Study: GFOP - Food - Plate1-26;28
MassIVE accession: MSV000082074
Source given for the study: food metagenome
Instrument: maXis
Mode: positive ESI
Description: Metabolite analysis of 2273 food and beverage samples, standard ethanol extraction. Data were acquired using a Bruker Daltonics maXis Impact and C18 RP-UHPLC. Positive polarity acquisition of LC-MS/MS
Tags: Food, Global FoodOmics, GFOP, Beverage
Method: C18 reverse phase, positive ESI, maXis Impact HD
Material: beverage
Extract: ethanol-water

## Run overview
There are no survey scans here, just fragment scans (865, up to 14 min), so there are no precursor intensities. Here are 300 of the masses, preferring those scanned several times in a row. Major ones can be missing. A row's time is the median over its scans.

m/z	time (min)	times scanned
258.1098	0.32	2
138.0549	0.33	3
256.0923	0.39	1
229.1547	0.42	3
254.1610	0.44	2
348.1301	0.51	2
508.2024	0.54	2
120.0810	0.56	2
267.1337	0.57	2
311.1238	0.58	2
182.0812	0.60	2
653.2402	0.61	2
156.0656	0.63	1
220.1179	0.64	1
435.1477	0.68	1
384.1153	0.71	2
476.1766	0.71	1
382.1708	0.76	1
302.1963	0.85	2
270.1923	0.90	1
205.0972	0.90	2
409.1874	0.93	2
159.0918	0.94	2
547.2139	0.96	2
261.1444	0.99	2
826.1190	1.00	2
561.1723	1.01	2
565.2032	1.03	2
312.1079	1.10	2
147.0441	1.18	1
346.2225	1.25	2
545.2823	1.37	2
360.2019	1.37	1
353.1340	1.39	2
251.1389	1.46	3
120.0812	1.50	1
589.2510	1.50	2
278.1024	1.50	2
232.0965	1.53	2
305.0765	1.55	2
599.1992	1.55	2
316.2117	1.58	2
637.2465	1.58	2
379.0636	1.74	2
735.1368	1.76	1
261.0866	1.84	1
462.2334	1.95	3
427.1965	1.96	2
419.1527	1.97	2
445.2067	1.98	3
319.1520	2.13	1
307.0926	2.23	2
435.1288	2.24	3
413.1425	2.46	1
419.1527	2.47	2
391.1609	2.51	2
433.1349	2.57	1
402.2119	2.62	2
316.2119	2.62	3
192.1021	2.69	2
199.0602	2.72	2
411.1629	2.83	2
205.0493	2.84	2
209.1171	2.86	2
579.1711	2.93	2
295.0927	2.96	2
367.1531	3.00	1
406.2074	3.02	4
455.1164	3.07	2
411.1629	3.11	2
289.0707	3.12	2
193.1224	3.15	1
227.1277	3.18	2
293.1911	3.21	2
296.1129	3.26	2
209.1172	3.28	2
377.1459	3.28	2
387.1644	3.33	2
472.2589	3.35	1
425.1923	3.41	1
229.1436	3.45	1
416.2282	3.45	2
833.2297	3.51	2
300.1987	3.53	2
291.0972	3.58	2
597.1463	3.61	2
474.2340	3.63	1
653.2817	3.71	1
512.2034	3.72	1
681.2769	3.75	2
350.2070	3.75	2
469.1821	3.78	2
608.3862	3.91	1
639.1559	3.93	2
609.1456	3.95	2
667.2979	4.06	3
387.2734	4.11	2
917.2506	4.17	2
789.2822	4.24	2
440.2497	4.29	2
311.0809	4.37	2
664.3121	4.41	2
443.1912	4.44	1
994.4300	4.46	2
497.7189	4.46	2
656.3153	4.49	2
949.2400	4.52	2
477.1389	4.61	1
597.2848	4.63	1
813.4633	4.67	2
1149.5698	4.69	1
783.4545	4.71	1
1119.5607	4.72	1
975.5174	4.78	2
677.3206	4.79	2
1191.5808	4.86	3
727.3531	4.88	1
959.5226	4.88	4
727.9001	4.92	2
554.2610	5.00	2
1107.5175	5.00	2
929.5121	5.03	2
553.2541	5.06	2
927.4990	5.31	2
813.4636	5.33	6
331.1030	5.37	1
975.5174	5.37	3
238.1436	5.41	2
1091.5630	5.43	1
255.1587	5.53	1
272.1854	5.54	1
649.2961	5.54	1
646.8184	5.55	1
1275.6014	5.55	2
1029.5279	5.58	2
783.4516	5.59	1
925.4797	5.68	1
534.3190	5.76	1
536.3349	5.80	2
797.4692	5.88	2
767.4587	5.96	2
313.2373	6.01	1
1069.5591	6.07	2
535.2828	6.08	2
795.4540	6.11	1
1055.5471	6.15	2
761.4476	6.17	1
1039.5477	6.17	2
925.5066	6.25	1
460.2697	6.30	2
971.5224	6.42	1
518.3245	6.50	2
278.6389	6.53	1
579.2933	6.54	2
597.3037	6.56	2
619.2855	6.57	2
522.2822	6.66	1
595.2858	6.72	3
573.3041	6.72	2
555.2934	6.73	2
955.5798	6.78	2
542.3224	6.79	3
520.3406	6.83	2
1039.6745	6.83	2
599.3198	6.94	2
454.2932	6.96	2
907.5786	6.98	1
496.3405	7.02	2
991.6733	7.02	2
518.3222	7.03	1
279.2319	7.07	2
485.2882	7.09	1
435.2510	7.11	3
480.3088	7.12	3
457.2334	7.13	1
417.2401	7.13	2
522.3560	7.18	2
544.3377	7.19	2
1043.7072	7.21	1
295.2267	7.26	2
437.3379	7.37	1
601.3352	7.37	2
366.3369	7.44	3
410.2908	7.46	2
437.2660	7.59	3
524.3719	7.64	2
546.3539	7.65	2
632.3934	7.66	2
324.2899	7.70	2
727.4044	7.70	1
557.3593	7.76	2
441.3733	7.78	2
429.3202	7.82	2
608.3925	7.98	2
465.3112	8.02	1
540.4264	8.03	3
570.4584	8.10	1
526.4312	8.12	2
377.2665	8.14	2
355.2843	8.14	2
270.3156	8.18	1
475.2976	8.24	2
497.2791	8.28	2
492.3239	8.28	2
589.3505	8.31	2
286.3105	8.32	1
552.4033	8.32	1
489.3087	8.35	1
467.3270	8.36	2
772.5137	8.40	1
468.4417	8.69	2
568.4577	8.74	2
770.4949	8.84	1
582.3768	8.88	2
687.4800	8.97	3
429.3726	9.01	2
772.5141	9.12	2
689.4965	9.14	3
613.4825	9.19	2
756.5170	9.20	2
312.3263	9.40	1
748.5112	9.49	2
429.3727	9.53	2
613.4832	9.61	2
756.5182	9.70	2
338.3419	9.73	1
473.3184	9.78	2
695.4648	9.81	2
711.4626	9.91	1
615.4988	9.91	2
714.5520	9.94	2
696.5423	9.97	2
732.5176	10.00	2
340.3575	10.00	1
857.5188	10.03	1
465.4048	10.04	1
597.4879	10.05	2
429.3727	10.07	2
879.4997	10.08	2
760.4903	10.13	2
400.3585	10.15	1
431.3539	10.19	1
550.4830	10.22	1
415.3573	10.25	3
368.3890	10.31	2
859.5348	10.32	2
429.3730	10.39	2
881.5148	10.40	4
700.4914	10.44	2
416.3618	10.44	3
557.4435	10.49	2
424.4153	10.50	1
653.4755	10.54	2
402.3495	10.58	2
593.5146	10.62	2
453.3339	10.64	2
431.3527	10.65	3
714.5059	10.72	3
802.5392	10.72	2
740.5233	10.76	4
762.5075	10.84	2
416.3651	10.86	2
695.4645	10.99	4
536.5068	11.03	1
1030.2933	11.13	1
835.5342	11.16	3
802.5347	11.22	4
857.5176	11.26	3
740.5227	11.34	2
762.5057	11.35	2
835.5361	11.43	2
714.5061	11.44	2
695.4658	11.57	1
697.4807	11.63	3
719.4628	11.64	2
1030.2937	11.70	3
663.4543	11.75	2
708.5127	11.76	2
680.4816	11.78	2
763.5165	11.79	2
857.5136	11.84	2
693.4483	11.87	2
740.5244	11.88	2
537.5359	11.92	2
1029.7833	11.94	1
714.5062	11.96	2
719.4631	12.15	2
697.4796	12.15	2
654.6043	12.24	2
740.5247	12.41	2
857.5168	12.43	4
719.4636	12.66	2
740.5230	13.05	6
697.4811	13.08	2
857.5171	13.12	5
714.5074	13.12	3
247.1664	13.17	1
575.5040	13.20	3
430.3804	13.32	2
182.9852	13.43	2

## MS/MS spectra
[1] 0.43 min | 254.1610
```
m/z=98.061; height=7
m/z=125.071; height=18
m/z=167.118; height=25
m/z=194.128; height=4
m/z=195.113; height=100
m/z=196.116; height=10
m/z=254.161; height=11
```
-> Tentatively Verpacamide A, NC(N)=NCCCC1NC(=O)C2CCCN2C1=O or a related isomer (C11H19N5O2, [M+H]+). Class: Carboxylic acids and derivatives.
Annotated peaks: 254.161 precursor | 195.113 C10H15N2O2+ loss of CH5N3 | 194.128 C10H16N3O+ loss of CH4N2O | 167.118 C9H15N2O+ loss of C2H5N3O | 125.071 C6H9N2O+ | 98.061 C5H8NO+

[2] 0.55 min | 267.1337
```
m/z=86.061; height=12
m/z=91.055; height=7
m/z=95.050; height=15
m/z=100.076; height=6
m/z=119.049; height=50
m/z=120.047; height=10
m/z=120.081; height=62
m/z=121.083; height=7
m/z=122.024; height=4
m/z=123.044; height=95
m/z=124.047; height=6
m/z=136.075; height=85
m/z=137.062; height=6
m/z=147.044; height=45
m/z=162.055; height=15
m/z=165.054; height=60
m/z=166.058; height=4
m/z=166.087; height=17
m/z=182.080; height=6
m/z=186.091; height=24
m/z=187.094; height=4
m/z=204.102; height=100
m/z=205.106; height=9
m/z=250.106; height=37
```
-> [M+H]+ of C13H18N2O4; best candidate, uncertain: 2-(4-aminobutanoylamino)-3-(4-hydroxyphenyl)propanoic acid, NCCCC(=O)NC(Cc1ccc(O)cc1)C(=O)O.
Structure candidates, most likely first: 2-(4-aminobutanoylamino)-3-(4-hydroxyphenyl)propanoic acid, NCCCC(=O)NC(Cc1ccc(O)cc1)C(=O)O as [M+H]+, p=0.52 | 2-(but-2-enoylamino)-3-(4-hydroxyphenyl)propanoic acid, CC=CC(=O)NC(Cc1ccc(O)cc1)C(=O)O as [M+NH4]+, p=0.05 | O=C(NC(Cc1ccc(O)cc1)C(=O)O)C1CC1 as [M+NH4]+, p=0.05 | not listed, p=0.38
Annotated peaks: 204.102 C12H14NO2+ loss of CH5NO2 | 186.091 C12H12NO+ | 166.087 C9H12NO2+ | 165.054 C9H9O3+ | 162.055 C9H8NO2+ | 147.044 C9H7O2+ | 136.075 C8H10NO+ | 123.044 C7H7O2+ | 122.024 C6H4NO2+ | 120.081 C8H10N+ | 119.049 C8H7O+ | 100.076 C5H10NO+ | 95.050 C6H7O+

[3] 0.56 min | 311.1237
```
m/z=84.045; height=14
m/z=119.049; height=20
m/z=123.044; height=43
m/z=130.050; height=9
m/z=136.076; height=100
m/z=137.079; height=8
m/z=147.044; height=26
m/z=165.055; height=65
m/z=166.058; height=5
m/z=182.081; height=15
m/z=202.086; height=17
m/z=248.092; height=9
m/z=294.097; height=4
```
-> Neutral formula C14H18N2O6 ([M+H]+); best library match Glutamyltyrosine, SMILES NC(CCC(=O)NC(Cc1ccc(O)cc1)C(=O)O)C(=O)O.
Annotated peaks: 294.097 C14H16NO6+ loss of NH3 | 248.092 C13H14NO4+ loss of CH5NO2 | 202.086 C12H12NO2+ | 182.081 C9H12NO3+ (piece *NC(Cc1ccc(O)cc1)C(=O)O) | 165.055 C9H9O3+ (piece *C(Cc1ccc(O)cc1)C(=O)O) | 147.044 C9H7O2+ | 136.076 C8H10NO+ tyrosine immonium | 130.050 C5H8NO3+ (piece *C(=O)CCC(N)C(=O)O) | 123.044 C7H7O2+ | 119.049 C8H7O+

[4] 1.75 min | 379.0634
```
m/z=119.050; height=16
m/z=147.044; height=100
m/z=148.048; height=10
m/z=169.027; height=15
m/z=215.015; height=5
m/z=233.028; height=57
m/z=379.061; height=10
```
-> [M+Na]+ of C15H16O10: Coumaroyl + C6H9O8, O=C(C=Cc1ccc(O)cc1)OC(C(=O)O)C(O)C(O)C(O)C(=O)O, or an isomer much like it.
Structure candidates for C15H16O10 [M+Na]+, most likely first: Coumaroyl + C6H9O8, O=C(C=Cc1ccc(O)cc1)OC(C(=O)O)C(O)C(O)C(O)C(=O)O, p=0.44 | not listed, p=0.56
Annotated peaks: 379.061 precursor | 169.027 C9H6NaO2+ | 147.044 C9H7O2+

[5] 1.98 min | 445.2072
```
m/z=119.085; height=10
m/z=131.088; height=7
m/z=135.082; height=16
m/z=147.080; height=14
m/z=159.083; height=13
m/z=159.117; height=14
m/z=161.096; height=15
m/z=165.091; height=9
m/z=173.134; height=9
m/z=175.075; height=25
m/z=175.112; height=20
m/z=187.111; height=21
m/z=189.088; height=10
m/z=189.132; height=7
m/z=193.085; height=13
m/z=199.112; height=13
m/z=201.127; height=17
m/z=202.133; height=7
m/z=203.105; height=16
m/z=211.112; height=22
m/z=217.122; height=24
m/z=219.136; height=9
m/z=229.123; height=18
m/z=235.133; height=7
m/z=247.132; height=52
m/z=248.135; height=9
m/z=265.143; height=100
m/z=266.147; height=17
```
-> [M+H]+ of C21H32O10; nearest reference CC(C=CC1(O)C2(C)COC1(C)CC(OC1OC(CO)C(O)C(O)C1O)C2)=CC(=O)O, or a close isomer.
Annotated peaks: 265.143 C15H21O4+ | 247.132 C15H19O3+ | 229.123 C15H17O2+ | 217.122 C14H17O2+ | 211.112 C15H15O+ | 201.127 C14H17O+ | 199.112 C14H15O+ | 193.085 C11H13O3+ | 175.075 C11H11O2+ | 161.096 C11H13O+ | 159.117 C12H15+ | 147.080 C10H11O+ | 119.085 C9H11+

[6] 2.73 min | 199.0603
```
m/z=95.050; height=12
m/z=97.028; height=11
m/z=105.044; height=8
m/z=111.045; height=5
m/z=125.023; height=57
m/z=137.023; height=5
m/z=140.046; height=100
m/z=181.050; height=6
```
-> [M+H]+ of C9H10O5. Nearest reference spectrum Syringic acid, COc1cc(C(=O)O)cc(OC)c1O; the fit is partial, so an isomer is as likely.
Annotated peaks: 181.050 C9H9O4+ loss of H2O | 140.046 C7H8O3+• | 125.023 C6H5O3+ loss of C3H6O2 | 111.045 C6H7O2+ loss of C3H4O3 | 97.028 C5H5O2+ | 95.050 C6H7O+

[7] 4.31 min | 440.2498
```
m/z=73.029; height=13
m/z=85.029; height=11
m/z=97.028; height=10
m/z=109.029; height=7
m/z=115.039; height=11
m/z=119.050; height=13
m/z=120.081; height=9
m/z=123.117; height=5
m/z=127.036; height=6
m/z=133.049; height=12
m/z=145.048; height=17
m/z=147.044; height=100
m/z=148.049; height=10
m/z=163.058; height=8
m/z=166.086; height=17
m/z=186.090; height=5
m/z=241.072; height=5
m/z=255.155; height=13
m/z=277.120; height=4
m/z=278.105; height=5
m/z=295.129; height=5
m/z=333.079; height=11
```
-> Tentatively 1-Octen-3-yl primeveroside, C=CC(CCCCC)OC1OC(COC2OCC(O)C(O)C2O)C(O)C(O)C1O or a related isomer (C19H34O10, [M+NH4]+).
Structure candidates for C19H34O10 [M+NH4]+, most likely first: 1-Octen-3-yl primeveroside, C=CC(CCCCC)OC1OC(COC2OCC(O)C(O)C2O)C(O)C(O)C1O, p=0.24 | not listed, p=0.76
Annotated peaks: 166.086 C9H12NO2+ | 147.044 C9H7O2+ | 133.049 C5H9O4+ | 123.117 C9H15+ | 119.050 C8H7O+ | 115.039 C5H7O3+ | 109.029 C6H5O2+ | 97.028 C5H5O2+ | 85.029 C4H5O2+ | 73.029 C3H5O2+

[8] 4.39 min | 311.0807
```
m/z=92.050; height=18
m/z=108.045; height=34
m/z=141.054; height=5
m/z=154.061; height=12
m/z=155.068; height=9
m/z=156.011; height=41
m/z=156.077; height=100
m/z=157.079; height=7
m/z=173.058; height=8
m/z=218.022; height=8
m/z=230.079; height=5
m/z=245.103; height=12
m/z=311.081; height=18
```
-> Likely Sulfadimethoxine, COc1cc(NS(=O)(=O)c2ccc(N)cc2)nc(OC)n1 (C12H14N4O4S, [M+H]+).
Structure candidates for C12H14N4O4S [M+H]+, most likely first: Sulfadimethoxine, COc1cc(NS(=O)(=O)c2ccc(N)cc2)nc(OC)n1, p=0.79 | sulphamoprine, COc1cc(OC)nc(NS(=O)(=O)c2ccc(N)cc2)n1, p=0.09 | Sulfadoxine, COc1ncnc(NS(=O)(=O)c2ccc(N)cc2)c1OC, p=0.05 | not listed, p=0.07
Annotated peaks: 311.081 precursor | 245.103 C12H13N4O2+ loss of H2O2S | 218.022 C6H8N3O4S+ (piece *S(=O)(=O)Nc1cc(OC)nc(OC)n1) | 156.077 C6H10N3O2+ (piece *Nc1cc(OC)nc(OC)n1) | 156.011 C6H6NO2S+ (piece *S(=O)(=O)c1ccc(N)cc1) | 154.061 C6H8N3O2+ (piece *Nc1cc(OC)nc(OC)n1) | 108.045 C6H6NO+ | 92.050 C6H6N+ (piece *c1ccc(N)cc1)

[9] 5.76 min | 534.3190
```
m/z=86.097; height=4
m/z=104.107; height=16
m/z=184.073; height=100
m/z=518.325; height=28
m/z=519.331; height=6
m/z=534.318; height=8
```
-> A weak lead: PC 18:2, C26H48NO8P, [M+H]+.
Annotated peaks: 534.318 precursor | 184.073 C5H15NO4P+ | 104.107 C5H14NO+ | 86.097 C5H12N+

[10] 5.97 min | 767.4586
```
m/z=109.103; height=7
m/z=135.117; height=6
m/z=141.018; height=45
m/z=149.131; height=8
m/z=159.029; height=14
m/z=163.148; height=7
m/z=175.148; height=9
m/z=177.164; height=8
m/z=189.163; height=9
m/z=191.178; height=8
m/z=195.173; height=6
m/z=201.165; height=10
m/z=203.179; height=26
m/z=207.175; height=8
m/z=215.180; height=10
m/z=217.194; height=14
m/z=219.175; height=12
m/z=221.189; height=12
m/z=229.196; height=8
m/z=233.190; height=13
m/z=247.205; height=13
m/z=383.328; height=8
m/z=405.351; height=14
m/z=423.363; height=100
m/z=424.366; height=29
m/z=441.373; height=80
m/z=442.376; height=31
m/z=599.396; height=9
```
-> [M+H]+ of C41H66O13; probably Soyasaponin IV, CC1(C)CC(O)C2(C)CCC3(C)C(=CCC4C5(C)CCC(OC6OC(C(=O)O)C(O)C(O)C6OC6OCC(O)C(O)C6O)C(C)(CO)C5CCC43C)C2C1 or a near isomer.
Structure candidates for C41H66O13 [M+H]+, most likely first: Soyasaponin IV, CC1(C)CC(O)C2(C)CCC3(C)C(=CCC4C5(C)CCC(OC6OC(C(=O)O)C(O)C(O)C6OC6OCC(O)C(O)C6O)C(C)(CO)C5CCC43C)C2C1, p=0.31 | CC1(C)CC(O)C2(C)CCC3(C)C(=CCC4C5(C)CCC(OC6OC(C(=O)O)C(O)C(O)C6OC6OC(CO)C(O)C6O)C(C)(CO)C5CCC43C)C2C1, p=0.05 | not listed, p=0.64
Annotated peaks: 599.396 C36H55O7+ | 441.373 C30H49O2+ | 423.363 C30H47O+ | 405.351 C30H45+ | 247.205 C17H27O+ | 233.190 C16H25O+ | 229.196 C17H25+ | 221.189 C15H25O+ | 219.175 C15H23O+ | 217.194 C16H25+ | 215.180 C16H23+ | 207.175 C14H23O+ | 203.179 C15H23+ | 177.164 C13H21+ | 175.148 C13H19+ | 163.148 C12H19+ | 159.029 C6H7O5+ | 141.018 C6H5O4+ | 135.117 C10H15+

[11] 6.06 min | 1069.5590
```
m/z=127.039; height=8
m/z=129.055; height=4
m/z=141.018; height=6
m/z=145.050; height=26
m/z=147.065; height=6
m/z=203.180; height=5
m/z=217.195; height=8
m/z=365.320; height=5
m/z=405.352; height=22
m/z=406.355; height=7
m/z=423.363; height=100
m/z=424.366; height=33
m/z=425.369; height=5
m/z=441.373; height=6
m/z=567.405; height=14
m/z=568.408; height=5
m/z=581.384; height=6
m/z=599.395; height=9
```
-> [M+H]+ of C54H84O21; probably Soyasaponin bg, CC1=C(O)C(=O)CC(OC2CC(C)(C)CC3C4=CCC5C6(C)CCC(OC7OC(C(=O)O)C(O)C(O)C7OC7OC(CO)C(O)C(O)C7OC7OC(C)C(O)C(O)C7O)C(C)(CO)C6CCC5(C)C4(C)CCC23C)O1 or a near isomer.
Annotated peaks: 599.395 C36H55O7+ | 441.373 C30H49O2+ | 423.363 C30H47O+ | 405.352 C30H45+ | 365.320 C27H41+ | 217.195 C16H25+ | 203.180 C15H23+ | 147.065 C6H11O4+ | 145.050 C6H9O4+ | 141.018 C6H5O4+ | 129.055 C6H9O3+ | 127.039 C6H7O3+

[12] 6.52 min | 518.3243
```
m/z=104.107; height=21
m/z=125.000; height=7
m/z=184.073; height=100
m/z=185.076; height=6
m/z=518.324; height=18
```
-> Lipid: LPC 18:3 (C26H48NO7P, [M+H]+).
Annotated peaks: 518.324 precursor | 184.073 C5H15NO4P+ | 125.000 C2H6O4P+ | 104.107 C5H14NO+

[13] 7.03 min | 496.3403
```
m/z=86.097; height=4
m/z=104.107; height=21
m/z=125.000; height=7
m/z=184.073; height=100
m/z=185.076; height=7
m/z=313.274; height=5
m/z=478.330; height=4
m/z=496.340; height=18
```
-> Fragments are those of a lysophosphatidylcholine. Mass fits LPC 16:0, C24H50NO7P, as [M+H]+.
Annotated peaks: 496.340 precursor | 478.330 C24H49NO6P+ loss of H2O | 313.274 C19H37O3+ | 184.073 C5H15NO4P+ | 125.000 C2H6O4P+ | 104.107 C5H14NO+ | 86.097 C5H12N+

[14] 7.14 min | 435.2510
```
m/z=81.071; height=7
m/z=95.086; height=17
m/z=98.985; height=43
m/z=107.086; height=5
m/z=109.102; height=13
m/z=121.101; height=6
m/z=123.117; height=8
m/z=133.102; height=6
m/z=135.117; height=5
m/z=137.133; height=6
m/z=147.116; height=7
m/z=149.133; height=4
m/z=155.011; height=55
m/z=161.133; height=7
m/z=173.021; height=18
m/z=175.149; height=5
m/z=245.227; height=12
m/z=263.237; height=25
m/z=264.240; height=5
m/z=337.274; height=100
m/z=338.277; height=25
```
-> A weak lead: LPA 18:2, C21H39O7P, [M+H]+.
Annotated peaks: 337.274 C21H37O3+ loss of H3PO4 | 263.237 C18H31O+ | 245.227 C18H29+ | 175.149 C13H19+ | 173.021 C3H10O6P+ | 161.133 C12H17+ | 155.011 C3H8O5P+ | 149.133 C11H17+ | 147.116 C11H15+ | 137.133 C10H17+ | 135.117 C10H15+ | 133.102 C10H13+ | 123.117 C9H15+ | 121.101 C9H13+ | 109.102 C8H13+ | 107.086 C8H11+ | 98.985 H4O4P+ | 95.086 C7H11+ | 81.071 C6H9+

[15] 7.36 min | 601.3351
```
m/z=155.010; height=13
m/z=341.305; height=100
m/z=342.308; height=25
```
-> Likely the lipid LPI 18:0 (C27H53O12P, [M+H]+).
Annotated peaks: 341.305 C21H41O3+ | 155.010 C3H8O5P+

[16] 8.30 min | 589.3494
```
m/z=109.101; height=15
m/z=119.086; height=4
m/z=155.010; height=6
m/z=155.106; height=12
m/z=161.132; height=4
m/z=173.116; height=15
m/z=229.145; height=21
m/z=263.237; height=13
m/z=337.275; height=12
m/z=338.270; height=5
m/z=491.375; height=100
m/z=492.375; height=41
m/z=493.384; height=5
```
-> A weak lead: PA 27:3;O, C30H53O9P, [M+H]+.
Annotated peaks: 491.375 C30H51O5+ loss of H3PO4 | 337.275 C21H37O3+ | 263.237 C18H31O+ | 161.132 C12H17+ | 155.010 C3H8O5P+ | 119.086 C9H11+ | 109.101 C8H13+

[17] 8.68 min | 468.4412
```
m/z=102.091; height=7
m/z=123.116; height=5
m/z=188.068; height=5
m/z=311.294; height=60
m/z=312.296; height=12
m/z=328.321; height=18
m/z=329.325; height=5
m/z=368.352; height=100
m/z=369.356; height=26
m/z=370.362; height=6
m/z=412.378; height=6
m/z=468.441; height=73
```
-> Tentatively CCCCCCCCCCCCCCCCCC(=O)OCCN1C(C)(C)CC(O)CC1(C)C or a related isomer (C29H57NO3, [M+H]+). Class: Fatty Acyls.
Annotated peaks: 468.441 precursor | 412.378 C25H50NO3+ loss of C4H8 | 368.352 C23H46NO2+ | 328.321 C20H42NO2+ | 311.294 C20H39O2+ | 123.116 C9H15+ | 102.091 C5H12NO+

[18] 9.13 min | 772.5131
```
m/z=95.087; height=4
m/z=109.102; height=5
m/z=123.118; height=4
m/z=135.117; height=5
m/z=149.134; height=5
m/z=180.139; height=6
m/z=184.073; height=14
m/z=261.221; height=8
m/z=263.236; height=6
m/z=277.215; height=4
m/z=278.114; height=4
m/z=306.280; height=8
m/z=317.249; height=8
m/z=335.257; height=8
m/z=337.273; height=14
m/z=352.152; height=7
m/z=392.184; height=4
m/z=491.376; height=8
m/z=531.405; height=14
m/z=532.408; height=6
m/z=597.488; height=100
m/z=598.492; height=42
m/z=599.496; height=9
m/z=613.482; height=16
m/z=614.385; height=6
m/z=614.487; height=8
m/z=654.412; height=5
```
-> Likely the lipid PS 35:3 (C41H74NO10P, [M+H]+).
Annotated peaks: 654.412 C35H61NO8P+ | 531.405 C33H55O5+ | 392.184 C17H31NO7P+ | 352.152 C14H27NO7P+ | 337.273 C21H37O3+ | 335.257 C21H35O3+ | 317.249 C21H33O2+ | 306.280 C20H36NO+ | 277.215 C18H29O2+ | 261.221 C18H29O+ | 184.073 C5H15NO4P+ | 180.139 C11H18NO+ | 135.117 C10H15+ | 109.102 C8H13+

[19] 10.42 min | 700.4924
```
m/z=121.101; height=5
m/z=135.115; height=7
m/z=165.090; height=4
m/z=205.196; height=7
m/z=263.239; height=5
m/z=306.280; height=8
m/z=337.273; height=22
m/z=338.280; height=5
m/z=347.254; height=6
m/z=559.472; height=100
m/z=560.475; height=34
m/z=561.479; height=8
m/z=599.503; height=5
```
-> Lipid: PE 33:3 (C38H70NO8P, [M+H]+).
Annotated peaks: 559.472 C36H63O4+ | 337.273 C21H37O3+ | 306.280 C20H36NO+ | 121.101 C9H13+

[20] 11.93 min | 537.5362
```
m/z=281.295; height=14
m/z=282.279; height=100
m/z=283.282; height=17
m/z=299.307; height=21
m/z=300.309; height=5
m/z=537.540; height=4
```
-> Tentatively N-[2-(hexadecanoylamino)ethyl]hexadecanamide, CCCCCCCCCCCCCCCC(=O)NCCNC(=O)CCCCCCCCCCCCCCC or a related isomer (C34H68N2O2, [M+H]+). Class: Fatty Acyls.
Annotated peaks: 537.540 precursor | 299.307 C18H39N2O+ | 282.279 C18H36NO+ | 281.295 C18H37N2+

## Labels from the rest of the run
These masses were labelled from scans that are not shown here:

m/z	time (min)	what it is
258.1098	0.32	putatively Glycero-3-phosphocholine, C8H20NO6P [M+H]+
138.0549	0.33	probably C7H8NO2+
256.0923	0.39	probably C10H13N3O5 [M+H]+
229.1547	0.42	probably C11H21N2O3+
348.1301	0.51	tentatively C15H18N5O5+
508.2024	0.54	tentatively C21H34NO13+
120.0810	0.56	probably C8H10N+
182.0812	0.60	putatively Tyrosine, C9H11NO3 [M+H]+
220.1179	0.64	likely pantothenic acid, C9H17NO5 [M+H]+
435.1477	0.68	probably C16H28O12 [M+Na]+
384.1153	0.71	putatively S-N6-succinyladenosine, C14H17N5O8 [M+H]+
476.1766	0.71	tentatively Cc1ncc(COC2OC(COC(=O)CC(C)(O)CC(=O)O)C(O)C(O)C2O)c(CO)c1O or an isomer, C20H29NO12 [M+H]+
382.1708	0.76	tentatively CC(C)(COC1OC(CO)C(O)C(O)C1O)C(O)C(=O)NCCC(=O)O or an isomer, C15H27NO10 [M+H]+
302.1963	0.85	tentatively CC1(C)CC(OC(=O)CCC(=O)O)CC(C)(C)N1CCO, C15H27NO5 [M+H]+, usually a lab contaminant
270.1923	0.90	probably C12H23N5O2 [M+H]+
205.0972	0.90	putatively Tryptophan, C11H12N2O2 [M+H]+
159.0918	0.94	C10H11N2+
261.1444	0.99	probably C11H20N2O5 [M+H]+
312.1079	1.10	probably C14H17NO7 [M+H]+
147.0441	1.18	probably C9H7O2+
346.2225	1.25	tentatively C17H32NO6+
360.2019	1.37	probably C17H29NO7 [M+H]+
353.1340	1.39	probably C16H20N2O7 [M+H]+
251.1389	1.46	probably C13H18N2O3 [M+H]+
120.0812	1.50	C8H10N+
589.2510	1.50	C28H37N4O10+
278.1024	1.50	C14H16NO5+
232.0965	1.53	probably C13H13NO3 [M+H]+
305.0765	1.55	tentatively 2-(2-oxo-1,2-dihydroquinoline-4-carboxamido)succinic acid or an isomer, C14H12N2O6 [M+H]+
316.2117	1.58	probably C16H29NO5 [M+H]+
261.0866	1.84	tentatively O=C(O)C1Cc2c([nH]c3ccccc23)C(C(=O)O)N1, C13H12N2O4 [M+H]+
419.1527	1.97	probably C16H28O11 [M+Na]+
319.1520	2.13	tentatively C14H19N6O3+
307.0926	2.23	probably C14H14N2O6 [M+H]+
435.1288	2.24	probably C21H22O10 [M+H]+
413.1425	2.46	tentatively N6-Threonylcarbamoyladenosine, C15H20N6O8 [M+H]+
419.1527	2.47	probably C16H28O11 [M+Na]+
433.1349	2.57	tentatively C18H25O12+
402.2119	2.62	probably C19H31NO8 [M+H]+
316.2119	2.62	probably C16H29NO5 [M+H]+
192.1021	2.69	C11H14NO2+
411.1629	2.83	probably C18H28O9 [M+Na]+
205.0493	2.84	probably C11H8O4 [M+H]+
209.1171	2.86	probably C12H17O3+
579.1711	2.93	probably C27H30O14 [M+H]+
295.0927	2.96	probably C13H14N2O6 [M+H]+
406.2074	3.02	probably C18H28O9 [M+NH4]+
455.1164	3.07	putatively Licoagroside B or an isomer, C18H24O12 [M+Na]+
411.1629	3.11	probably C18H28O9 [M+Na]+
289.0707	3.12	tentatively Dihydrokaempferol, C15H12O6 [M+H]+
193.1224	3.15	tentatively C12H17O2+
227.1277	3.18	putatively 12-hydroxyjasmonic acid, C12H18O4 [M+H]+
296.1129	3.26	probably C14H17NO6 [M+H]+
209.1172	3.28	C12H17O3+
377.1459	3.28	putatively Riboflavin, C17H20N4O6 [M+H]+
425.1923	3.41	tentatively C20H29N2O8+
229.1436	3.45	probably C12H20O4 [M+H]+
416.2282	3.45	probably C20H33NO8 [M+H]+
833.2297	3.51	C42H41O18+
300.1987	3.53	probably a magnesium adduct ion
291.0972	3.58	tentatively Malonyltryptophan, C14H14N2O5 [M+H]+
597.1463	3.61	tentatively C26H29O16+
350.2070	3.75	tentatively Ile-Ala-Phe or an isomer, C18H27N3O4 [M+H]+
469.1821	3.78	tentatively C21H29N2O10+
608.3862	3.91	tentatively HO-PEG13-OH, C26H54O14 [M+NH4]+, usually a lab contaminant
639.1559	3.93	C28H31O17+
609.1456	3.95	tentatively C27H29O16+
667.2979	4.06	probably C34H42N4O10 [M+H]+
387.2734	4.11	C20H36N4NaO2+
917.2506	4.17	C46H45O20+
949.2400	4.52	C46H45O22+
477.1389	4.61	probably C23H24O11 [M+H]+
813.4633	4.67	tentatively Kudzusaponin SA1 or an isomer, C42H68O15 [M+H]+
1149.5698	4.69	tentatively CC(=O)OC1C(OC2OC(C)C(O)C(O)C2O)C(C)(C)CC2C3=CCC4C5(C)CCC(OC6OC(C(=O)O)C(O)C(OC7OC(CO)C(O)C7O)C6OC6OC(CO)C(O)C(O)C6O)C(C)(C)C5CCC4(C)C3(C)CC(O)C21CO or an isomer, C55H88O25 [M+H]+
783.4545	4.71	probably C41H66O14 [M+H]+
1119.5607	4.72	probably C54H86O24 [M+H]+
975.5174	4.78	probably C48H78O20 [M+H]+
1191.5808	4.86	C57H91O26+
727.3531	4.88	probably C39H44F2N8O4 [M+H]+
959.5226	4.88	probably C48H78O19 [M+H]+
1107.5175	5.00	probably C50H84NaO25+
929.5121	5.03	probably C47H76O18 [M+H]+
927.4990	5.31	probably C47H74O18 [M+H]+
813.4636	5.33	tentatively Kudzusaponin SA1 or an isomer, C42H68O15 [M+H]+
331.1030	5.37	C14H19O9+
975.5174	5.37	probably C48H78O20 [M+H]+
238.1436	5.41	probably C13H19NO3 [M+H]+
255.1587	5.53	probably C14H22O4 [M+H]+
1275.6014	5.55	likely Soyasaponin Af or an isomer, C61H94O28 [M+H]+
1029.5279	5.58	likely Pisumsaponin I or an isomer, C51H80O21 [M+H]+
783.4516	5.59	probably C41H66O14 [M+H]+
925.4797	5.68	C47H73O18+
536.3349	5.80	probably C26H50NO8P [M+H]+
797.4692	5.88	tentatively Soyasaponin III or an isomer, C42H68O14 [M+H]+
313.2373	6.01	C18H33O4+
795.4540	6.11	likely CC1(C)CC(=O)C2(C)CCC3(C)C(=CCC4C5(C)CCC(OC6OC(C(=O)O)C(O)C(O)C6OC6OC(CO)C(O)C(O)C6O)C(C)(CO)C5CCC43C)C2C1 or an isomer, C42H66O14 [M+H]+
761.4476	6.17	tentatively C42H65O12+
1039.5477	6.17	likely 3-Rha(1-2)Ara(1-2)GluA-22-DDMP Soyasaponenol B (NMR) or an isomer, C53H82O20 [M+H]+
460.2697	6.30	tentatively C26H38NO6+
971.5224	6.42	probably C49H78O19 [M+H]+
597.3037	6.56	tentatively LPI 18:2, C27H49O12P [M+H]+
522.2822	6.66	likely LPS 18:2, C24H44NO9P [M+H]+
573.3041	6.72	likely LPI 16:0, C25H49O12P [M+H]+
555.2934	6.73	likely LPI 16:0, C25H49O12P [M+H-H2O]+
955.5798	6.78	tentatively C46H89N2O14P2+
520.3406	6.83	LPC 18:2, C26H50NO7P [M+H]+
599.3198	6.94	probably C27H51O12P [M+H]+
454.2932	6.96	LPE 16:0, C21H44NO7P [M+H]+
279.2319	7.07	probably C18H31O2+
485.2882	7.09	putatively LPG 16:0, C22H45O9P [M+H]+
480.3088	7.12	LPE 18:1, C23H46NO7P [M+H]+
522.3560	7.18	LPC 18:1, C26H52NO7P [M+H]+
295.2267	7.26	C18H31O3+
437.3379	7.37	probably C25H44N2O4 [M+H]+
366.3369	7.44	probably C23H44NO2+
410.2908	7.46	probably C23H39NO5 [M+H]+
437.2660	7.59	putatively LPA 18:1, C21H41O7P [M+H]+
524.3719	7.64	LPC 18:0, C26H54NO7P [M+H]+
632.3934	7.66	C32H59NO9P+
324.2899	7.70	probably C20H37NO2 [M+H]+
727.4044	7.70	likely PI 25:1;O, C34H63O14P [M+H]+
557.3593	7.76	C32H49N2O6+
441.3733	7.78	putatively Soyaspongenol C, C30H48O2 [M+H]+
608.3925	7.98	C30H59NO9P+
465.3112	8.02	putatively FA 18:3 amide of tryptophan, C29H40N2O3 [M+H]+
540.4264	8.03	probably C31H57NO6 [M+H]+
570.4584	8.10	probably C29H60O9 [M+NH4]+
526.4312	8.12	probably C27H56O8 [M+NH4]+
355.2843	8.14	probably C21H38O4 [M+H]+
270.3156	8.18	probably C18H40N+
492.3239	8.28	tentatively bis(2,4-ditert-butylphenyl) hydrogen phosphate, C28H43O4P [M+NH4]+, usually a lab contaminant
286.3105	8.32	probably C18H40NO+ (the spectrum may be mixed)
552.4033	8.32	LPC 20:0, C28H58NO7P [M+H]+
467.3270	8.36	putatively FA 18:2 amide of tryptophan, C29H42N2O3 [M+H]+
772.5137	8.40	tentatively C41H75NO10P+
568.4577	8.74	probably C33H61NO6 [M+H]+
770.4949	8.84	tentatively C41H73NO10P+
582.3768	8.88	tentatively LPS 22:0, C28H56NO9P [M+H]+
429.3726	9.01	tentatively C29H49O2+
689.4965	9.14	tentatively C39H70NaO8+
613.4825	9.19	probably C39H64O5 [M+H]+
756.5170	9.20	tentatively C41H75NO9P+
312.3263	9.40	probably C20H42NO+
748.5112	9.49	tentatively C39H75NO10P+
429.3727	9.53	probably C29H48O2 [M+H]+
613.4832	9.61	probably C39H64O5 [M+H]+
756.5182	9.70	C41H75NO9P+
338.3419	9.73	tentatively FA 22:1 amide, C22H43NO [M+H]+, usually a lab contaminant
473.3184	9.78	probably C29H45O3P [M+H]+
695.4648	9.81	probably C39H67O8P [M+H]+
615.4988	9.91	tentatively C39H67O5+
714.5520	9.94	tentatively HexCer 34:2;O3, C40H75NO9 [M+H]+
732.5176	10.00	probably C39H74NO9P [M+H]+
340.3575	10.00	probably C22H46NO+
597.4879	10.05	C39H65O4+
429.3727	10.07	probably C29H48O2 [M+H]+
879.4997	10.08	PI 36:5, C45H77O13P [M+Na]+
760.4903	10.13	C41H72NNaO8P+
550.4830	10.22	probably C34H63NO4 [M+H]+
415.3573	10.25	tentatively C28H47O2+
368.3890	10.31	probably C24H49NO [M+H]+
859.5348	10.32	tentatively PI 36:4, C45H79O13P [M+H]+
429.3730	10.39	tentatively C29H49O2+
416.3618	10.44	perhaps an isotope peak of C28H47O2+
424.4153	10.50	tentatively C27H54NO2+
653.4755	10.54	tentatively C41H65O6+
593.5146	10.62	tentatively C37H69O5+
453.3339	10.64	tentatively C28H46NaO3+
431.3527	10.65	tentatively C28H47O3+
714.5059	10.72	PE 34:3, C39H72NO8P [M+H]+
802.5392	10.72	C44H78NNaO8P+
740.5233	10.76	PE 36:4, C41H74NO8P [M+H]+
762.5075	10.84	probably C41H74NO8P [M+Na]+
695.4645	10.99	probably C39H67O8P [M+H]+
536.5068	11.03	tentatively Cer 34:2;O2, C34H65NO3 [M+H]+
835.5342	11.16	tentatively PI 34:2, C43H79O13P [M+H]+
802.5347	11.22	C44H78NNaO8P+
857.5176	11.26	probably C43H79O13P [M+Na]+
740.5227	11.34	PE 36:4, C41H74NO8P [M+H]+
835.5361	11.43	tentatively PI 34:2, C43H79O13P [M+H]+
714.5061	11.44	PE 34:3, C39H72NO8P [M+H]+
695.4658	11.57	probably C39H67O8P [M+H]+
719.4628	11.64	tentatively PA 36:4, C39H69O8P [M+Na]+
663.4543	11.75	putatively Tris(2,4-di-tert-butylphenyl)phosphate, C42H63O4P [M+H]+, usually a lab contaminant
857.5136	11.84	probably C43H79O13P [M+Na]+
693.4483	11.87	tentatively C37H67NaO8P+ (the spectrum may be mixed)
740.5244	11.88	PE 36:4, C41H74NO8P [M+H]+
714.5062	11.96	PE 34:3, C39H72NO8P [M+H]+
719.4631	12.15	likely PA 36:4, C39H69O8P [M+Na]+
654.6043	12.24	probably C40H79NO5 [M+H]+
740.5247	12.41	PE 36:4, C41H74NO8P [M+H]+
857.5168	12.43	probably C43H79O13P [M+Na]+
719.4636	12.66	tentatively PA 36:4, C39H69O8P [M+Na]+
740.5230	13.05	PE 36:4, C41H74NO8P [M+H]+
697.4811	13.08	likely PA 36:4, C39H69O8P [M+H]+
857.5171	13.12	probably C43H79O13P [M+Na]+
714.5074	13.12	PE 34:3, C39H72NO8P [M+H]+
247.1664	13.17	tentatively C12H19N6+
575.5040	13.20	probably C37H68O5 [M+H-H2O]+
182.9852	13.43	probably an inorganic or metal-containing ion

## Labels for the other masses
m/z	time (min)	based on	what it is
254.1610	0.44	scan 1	tentatively Verpacamide A or an isomer, C11H19N5O2 [M+H]+
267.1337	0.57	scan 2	tentatively 2-(4-aminobutanoylamino)-3-(4-hydroxyphenyl)propanoic acid, C13H18N2O4 [M+H]+
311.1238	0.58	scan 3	putatively Glutamyltyrosine, C14H18N2O6 [M+H]+
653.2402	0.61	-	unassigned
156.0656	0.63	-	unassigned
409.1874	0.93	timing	probably [2M+H]+ of the molecule that gives 205.0972 (putatively Tryptophan)
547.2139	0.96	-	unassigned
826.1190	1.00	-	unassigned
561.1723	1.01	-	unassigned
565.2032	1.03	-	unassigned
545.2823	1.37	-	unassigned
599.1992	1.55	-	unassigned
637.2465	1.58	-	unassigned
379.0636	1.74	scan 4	Coumaroyl + C6H9O8 or an isomer, C15H16O10 [M+Na]+
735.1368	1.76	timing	probably [2M+Na]+ of the molecule that gives 379.0636 (Coumaroyl + C6H9O8 or an isomer)
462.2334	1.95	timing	probably [M+NH4]+ of the molecule that gives 445.2067 (C21H32O10)
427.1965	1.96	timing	probably [M+H-H2O]+ of the molecule that gives 445.2067 (C21H32O10)
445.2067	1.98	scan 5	tentatively CC(C=CC1(O)C2(C)COC1(C)CC(OC1OC(CO)C(O)C(O)C1O)C2)=CC(=O)O or an isomer, C21H32O10 [M+H]+
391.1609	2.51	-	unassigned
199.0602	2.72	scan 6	tentatively Syringic acid or an isomer, C9H10O5 [M+H]+
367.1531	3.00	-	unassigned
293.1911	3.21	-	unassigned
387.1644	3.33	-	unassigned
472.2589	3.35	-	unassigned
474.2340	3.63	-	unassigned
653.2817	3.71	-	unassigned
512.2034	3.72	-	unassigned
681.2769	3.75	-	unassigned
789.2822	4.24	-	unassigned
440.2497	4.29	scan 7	tentatively 1-Octen-3-yl primeveroside or an isomer, C19H34O10 [M+NH4]+
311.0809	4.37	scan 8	likely Sulfadimethoxine, C12H14N4O4S [M+H]+, often an added standard
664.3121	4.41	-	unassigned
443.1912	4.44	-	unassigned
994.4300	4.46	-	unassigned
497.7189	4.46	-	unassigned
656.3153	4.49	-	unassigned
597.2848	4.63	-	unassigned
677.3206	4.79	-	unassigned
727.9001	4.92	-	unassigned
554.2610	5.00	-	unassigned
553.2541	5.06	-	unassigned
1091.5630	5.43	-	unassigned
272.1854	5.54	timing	probably [M+NH4]+ of the molecule that gives 255.1587 (C14H22O4)
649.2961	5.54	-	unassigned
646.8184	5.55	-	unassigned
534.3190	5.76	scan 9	tentatively PC 18:2, C26H48NO8P [M+H]+
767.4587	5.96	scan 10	likely Soyasaponin IV or an isomer, C41H66O13 [M+H]+
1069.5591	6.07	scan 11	likely Soyasaponin bg or an isomer, C54H84O21 [M+H]+
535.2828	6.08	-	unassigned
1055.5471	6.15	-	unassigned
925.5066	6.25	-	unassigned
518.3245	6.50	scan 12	LPC 18:3, C26H48NO7P [M+H]+
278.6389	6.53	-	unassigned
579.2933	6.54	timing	probably [M+H-H2O]+ of the molecule that gives 597.3037 (tentatively LPI 18:2)
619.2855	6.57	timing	probably [M+Na]+ of the molecule that gives 597.3037 (tentatively LPI 18:2)
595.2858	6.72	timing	probably [M+Na]+ of the molecule that gives 573.3041 (likely LPI 16:0)
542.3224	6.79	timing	probably [M+Na]+ of the molecule that gives 520.3406 (LPC 18:2)
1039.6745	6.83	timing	probably [2M+H]+ of the molecule that gives 520.3406 (LPC 18:2)
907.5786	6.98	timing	probably [2M+H]+ of the molecule that gives 454.2932 (LPE 16:0)
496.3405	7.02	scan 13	LPC 16:0, C24H50NO7P [M+H]+
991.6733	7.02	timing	probably [2M+H]+ of the molecule that gives 496.3405 (LPC 16:0)
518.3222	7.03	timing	probably [M+Na]+ of the molecule that gives 496.3405 (LPC 16:0)
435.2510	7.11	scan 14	tentatively LPA 18:2, C21H39O7P [M+H]+
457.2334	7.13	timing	probably [M+Na]+ of the molecule that gives 435.2510 (tentatively LPA 18:2)
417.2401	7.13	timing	probably [M+H-H2O]+ of the molecule that gives 435.2510 (tentatively LPA 18:2)
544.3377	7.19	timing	probably [M+Na]+ of the molecule that gives 522.3560 (LPC 18:1)
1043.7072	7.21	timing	probably [2M+H]+ of the molecule that gives 522.3560 (LPC 18:1)
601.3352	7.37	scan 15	likely LPI 18:0, C27H53O12P [M+H]+
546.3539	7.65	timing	probably [M+Na]+ of the molecule that gives 524.3719 (LPC 18:0)
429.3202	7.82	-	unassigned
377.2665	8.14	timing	probably [M+Na]+ of the molecule that gives 355.2843 (C21H38O4)
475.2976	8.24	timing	probably [M+H]+ of the molecule that gives 492.3239 (C28H43O4P), usually a lab contaminant
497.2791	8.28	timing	probably [M+Na]+ of the molecule that gives 492.3239 (C28H43O4P), usually a lab contaminant
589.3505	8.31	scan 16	tentatively PA 27:3;O, C30H53O9P [M+H]+
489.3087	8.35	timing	probably [M+Na]+ of the molecule that gives 467.3270 (putatively FA 18:2 amide of tryptophan)
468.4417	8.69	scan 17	tentatively CCCCCCCCCCCCCCCCCC(=O)OCCN1C(C)(C)CC(O)CC1(C)C or an isomer, C29H57NO3 [M+H]+, usually a lab contaminant
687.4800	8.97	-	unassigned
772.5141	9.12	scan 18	likely PS 35:3, C41H74NO10P [M+H]+
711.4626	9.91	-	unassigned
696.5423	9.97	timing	probably [M+H-H2O]+ of the molecule that gives 714.5520 (tentatively HexCer 34:2;O3)
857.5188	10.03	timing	probably [M+H]+ of the molecule that gives 879.4997 (PI 36:5)
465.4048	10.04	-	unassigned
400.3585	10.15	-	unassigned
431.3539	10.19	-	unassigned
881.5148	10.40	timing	probably [M+Na]+ of the molecule that gives 859.5348 (tentatively PI 36:4)
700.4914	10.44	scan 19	PE 33:3, C38H70NO8P [M+H]+
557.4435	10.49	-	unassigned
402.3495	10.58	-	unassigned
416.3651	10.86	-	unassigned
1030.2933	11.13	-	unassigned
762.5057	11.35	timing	probably [M+Na]+ of the molecule that gives 740.5227 (PE 36:4)
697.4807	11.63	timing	probably [M+H]+ of the molecule that gives 719.4628 (tentatively PA 36:4)
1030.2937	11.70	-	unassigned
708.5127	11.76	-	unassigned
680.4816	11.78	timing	probably [M+NH4]+ of the molecule that gives 663.4543 (putatively Tris(2,4-di-tert-butylphenyl)phosphate), usually a lab contaminant
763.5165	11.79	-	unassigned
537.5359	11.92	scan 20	tentatively N-[2-(hexadecanoylamino)ethyl]hexadecanamide or an isomer, C34H68N2O2 [M+H]+, usually a lab contaminant
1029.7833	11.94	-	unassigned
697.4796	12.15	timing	probably [M+H]+ of the molecule that gives 719.4631 (likely PA 36:4)
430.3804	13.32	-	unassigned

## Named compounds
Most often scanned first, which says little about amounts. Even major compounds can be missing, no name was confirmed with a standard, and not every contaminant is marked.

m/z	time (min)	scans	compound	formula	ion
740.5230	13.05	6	PE 36:4	C41H74NO8P	[M+H]+
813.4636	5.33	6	tentatively Kudzusaponin SA1 or an isomer	C42H68O15	[M+H]+
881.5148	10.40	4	tentatively PI 36:4	C45H79O13P	probably [M+Na]+
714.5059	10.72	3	PE 34:3	C39H72NO8P	[M+H]+
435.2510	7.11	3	tentatively LPA 18:2	C21H39O7P	[M+H]+
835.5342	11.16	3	tentatively PI 34:2	C43H79O13P	[M+H]+
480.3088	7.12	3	LPE 18:1	C23H46NO7P	[M+H]+
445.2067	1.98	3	tentatively CC(C=CC1(O)C2(C)COC1(C)CC(OC1OC(CO)C(O)C(O)C1O)C2)=CC(=O)O or an isomer	C21H32O10	[M+H]+
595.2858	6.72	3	likely LPI 16:0	C25H49O12P	probably [M+Na]+
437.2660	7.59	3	putatively LPA 18:1	C21H41O7P	[M+H]+
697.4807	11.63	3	tentatively PA 36:4	C39H69O8P	probably [M+H]+
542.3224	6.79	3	LPC 18:2	C26H50NO7P	probably [M+Na]+
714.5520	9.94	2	tentatively HexCer 34:2;O3	C40H75NO9	[M+H]+
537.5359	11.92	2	tentatively N-[2-(hexadecanoylamino)ethyl]hexadecanamide or an isomer, usually a lab contaminant	C34H68N2O2	[M+H]+
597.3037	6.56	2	tentatively LPI 18:2	C27H49O12P	[M+H]+
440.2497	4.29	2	tentatively 1-Octen-3-yl primeveroside or an isomer	C19H34O10	[M+NH4]+
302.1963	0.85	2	tentatively CC1(C)CC(OC(=O)CCC(=O)O)CC(C)(C)N1CCO, usually a lab contaminant	C15H27NO5	[M+H]+
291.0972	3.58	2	tentatively Malonyltryptophan	C14H14N2O5	[M+H]+
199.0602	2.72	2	tentatively Syringic acid or an isomer	C9H10O5	[M+H]+
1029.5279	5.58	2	likely Pisumsaponin I or an isomer	C51H80O21	[M+H]+
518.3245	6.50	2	LPC 18:3	C26H48NO7P	[M+H]+
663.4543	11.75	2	putatively Tris(2,4-di-tert-butylphenyl)phosphate, usually a lab contaminant	C42H63O4P	[M+H]+
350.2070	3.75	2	tentatively Ile-Ala-Phe or an isomer	C18H27N3O4	[M+H]+
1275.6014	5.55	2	likely Soyasaponin Af or an isomer	C61H94O28	[M+H]+
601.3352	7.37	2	likely LPI 18:0	C27H53O12P	[M+H]+
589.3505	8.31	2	tentatively PA 27:3;O	C30H53O9P	[M+H]+
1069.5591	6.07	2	likely Soyasaponin bg or an isomer	C54H84O21	[M+H]+
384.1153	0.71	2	putatively S-N6-succinyladenosine	C14H17N5O8	[M+H]+
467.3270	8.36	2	putatively FA 18:2 amide of tryptophan	C29H42N2O3	[M+H]+
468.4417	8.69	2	tentatively CCCCCCCCCCCCCCCCCC(=O)OCCN1C(C)(C)CC(O)CC1(C)C or an isomer, usually a lab contaminant	C29H57NO3	[M+H]+
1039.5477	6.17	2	likely 3-Rha(1-2)Ara(1-2)GluA-22-DDMP Soyasaponenol B (NMR) or an isomer	C53H82O20	[M+H]+
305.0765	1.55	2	tentatively 2-(2-oxo-1,2-dihydroquinoline-4-carboxamido)succinic acid or an isomer	C14H12N2O6	[M+H]+
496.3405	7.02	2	LPC 16:0	C24H50NO7P	[M+H]+
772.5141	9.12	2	likely PS 35:3	C41H74NO10P	[M+H]+
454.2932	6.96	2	LPE 16:0	C21H44NO7P	[M+H]+
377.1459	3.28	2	putatively Riboflavin	C17H20N4O6	[M+H]+
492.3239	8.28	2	tentatively bis(2,4-ditert-butylphenyl) hydrogen phosphate, usually a lab contaminant	C28H43O4P	[M+NH4]+
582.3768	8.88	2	tentatively LPS 22:0	C28H56NO9P	[M+H]+
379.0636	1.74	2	Coumaroyl + C6H9O8 or an isomer	C15H16O10	[M+Na]+
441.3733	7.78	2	putatively Soyaspongenol C	C30H48O2	[M+H]+
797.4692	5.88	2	tentatively Soyasaponin III or an isomer	C42H68O14	[M+H]+
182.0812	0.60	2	putatively Tyrosine	C9H11NO3	[M+H]+
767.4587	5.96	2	likely Soyasaponin IV or an isomer	C41H66O13	[M+H]+
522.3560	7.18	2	LPC 18:1	C26H52NO7P	[M+H]+
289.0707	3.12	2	tentatively Dihydrokaempferol	C15H12O6	[M+H]+
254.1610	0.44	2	tentatively Verpacamide A or an isomer	C11H19N5O2	[M+H]+
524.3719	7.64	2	LPC 18:0	C26H54NO7P	[M+H]+
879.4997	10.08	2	PI 36:5	C45H77O13P	[M+Na]+
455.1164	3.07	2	putatively Licoagroside B or an isomer	C18H24O12	[M+Na]+
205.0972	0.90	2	putatively Tryptophan	C11H12N2O2	[M+H]+
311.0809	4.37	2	likely Sulfadimethoxine, often an added standard	C12H14N4O4S	[M+H]+
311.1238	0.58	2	putatively Glutamyltyrosine	C14H18N2O6	[M+H]+
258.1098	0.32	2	putatively Glycero-3-phosphocholine	C8H20NO6P	[M+H]+
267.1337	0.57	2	tentatively 2-(4-aminobutanoylamino)-3-(4-hydroxyphenyl)propanoic acid	C13H18N2O4	[M+H]+
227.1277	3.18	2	putatively 12-hydroxyjasmonic acid	C12H18O4	[M+H]+
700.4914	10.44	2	PE 33:3	C38H70NO8P	[M+H]+
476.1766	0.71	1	tentatively Cc1ncc(COC2OC(COC(=O)CC(C)(O)CC(=O)O)C(O)C(O)C2O)c(CO)c1O or an isomer	C20H29NO12	[M+H]+
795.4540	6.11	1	likely CC1(C)CC(=O)C2(C)CCC3(C)C(=CCC4C5(C)CCC(OC6OC(C(=O)O)C(O)C(O)C6OC6OC(CO)C(O)C(O)C6O)C(C)(CO)C5CCC43C)C2C1 or an isomer	C42H66O14	[M+H]+
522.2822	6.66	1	likely LPS 18:2	C24H44NO9P	[M+H]+
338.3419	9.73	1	tentatively FA 22:1 amide, usually a lab contaminant	C22H43NO	[M+H]+
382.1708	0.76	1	tentatively CC(C)(COC1OC(CO)C(O)C(O)C1O)C(O)C(=O)NCCC(=O)O or an isomer	C15H27NO10	[M+H]+
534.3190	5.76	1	tentatively PC 18:2	C26H48NO8P	[M+H]+
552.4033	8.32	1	LPC 20:0	C28H58NO7P	[M+H]+
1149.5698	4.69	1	tentatively CC(=O)OC1C(OC2OC(C)C(O)C(O)C2O)C(C)(C)CC2C3=CCC4C5(C)CCC(OC6OC(C(=O)O)C(O)C(OC7OC(CO)C(O)C7O)C6OC6OC(CO)C(O)C(O)C6O)C(C)(C)C5CCC4(C)C3(C)CC(O)C21CO or an isomer	C55H88O25	[M+H]+
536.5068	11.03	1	tentatively Cer 34:2;O2	C34H65NO3	[M+H]+
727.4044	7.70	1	likely PI 25:1;O	C34H63O14P	[M+H]+
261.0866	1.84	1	tentatively O=C(O)C1Cc2c([nH]c3ccccc23)C(C(=O)O)N1	C13H12N2O4	[M+H]+
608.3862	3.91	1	tentatively HO-PEG13-OH, usually a lab contaminant	C26H54O14	[M+NH4]+
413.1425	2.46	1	tentatively N6-Threonylcarbamoyladenosine	C15H20N6O8	[M+H]+
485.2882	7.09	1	putatively LPG 16:0	C22H45O9P	[M+H]+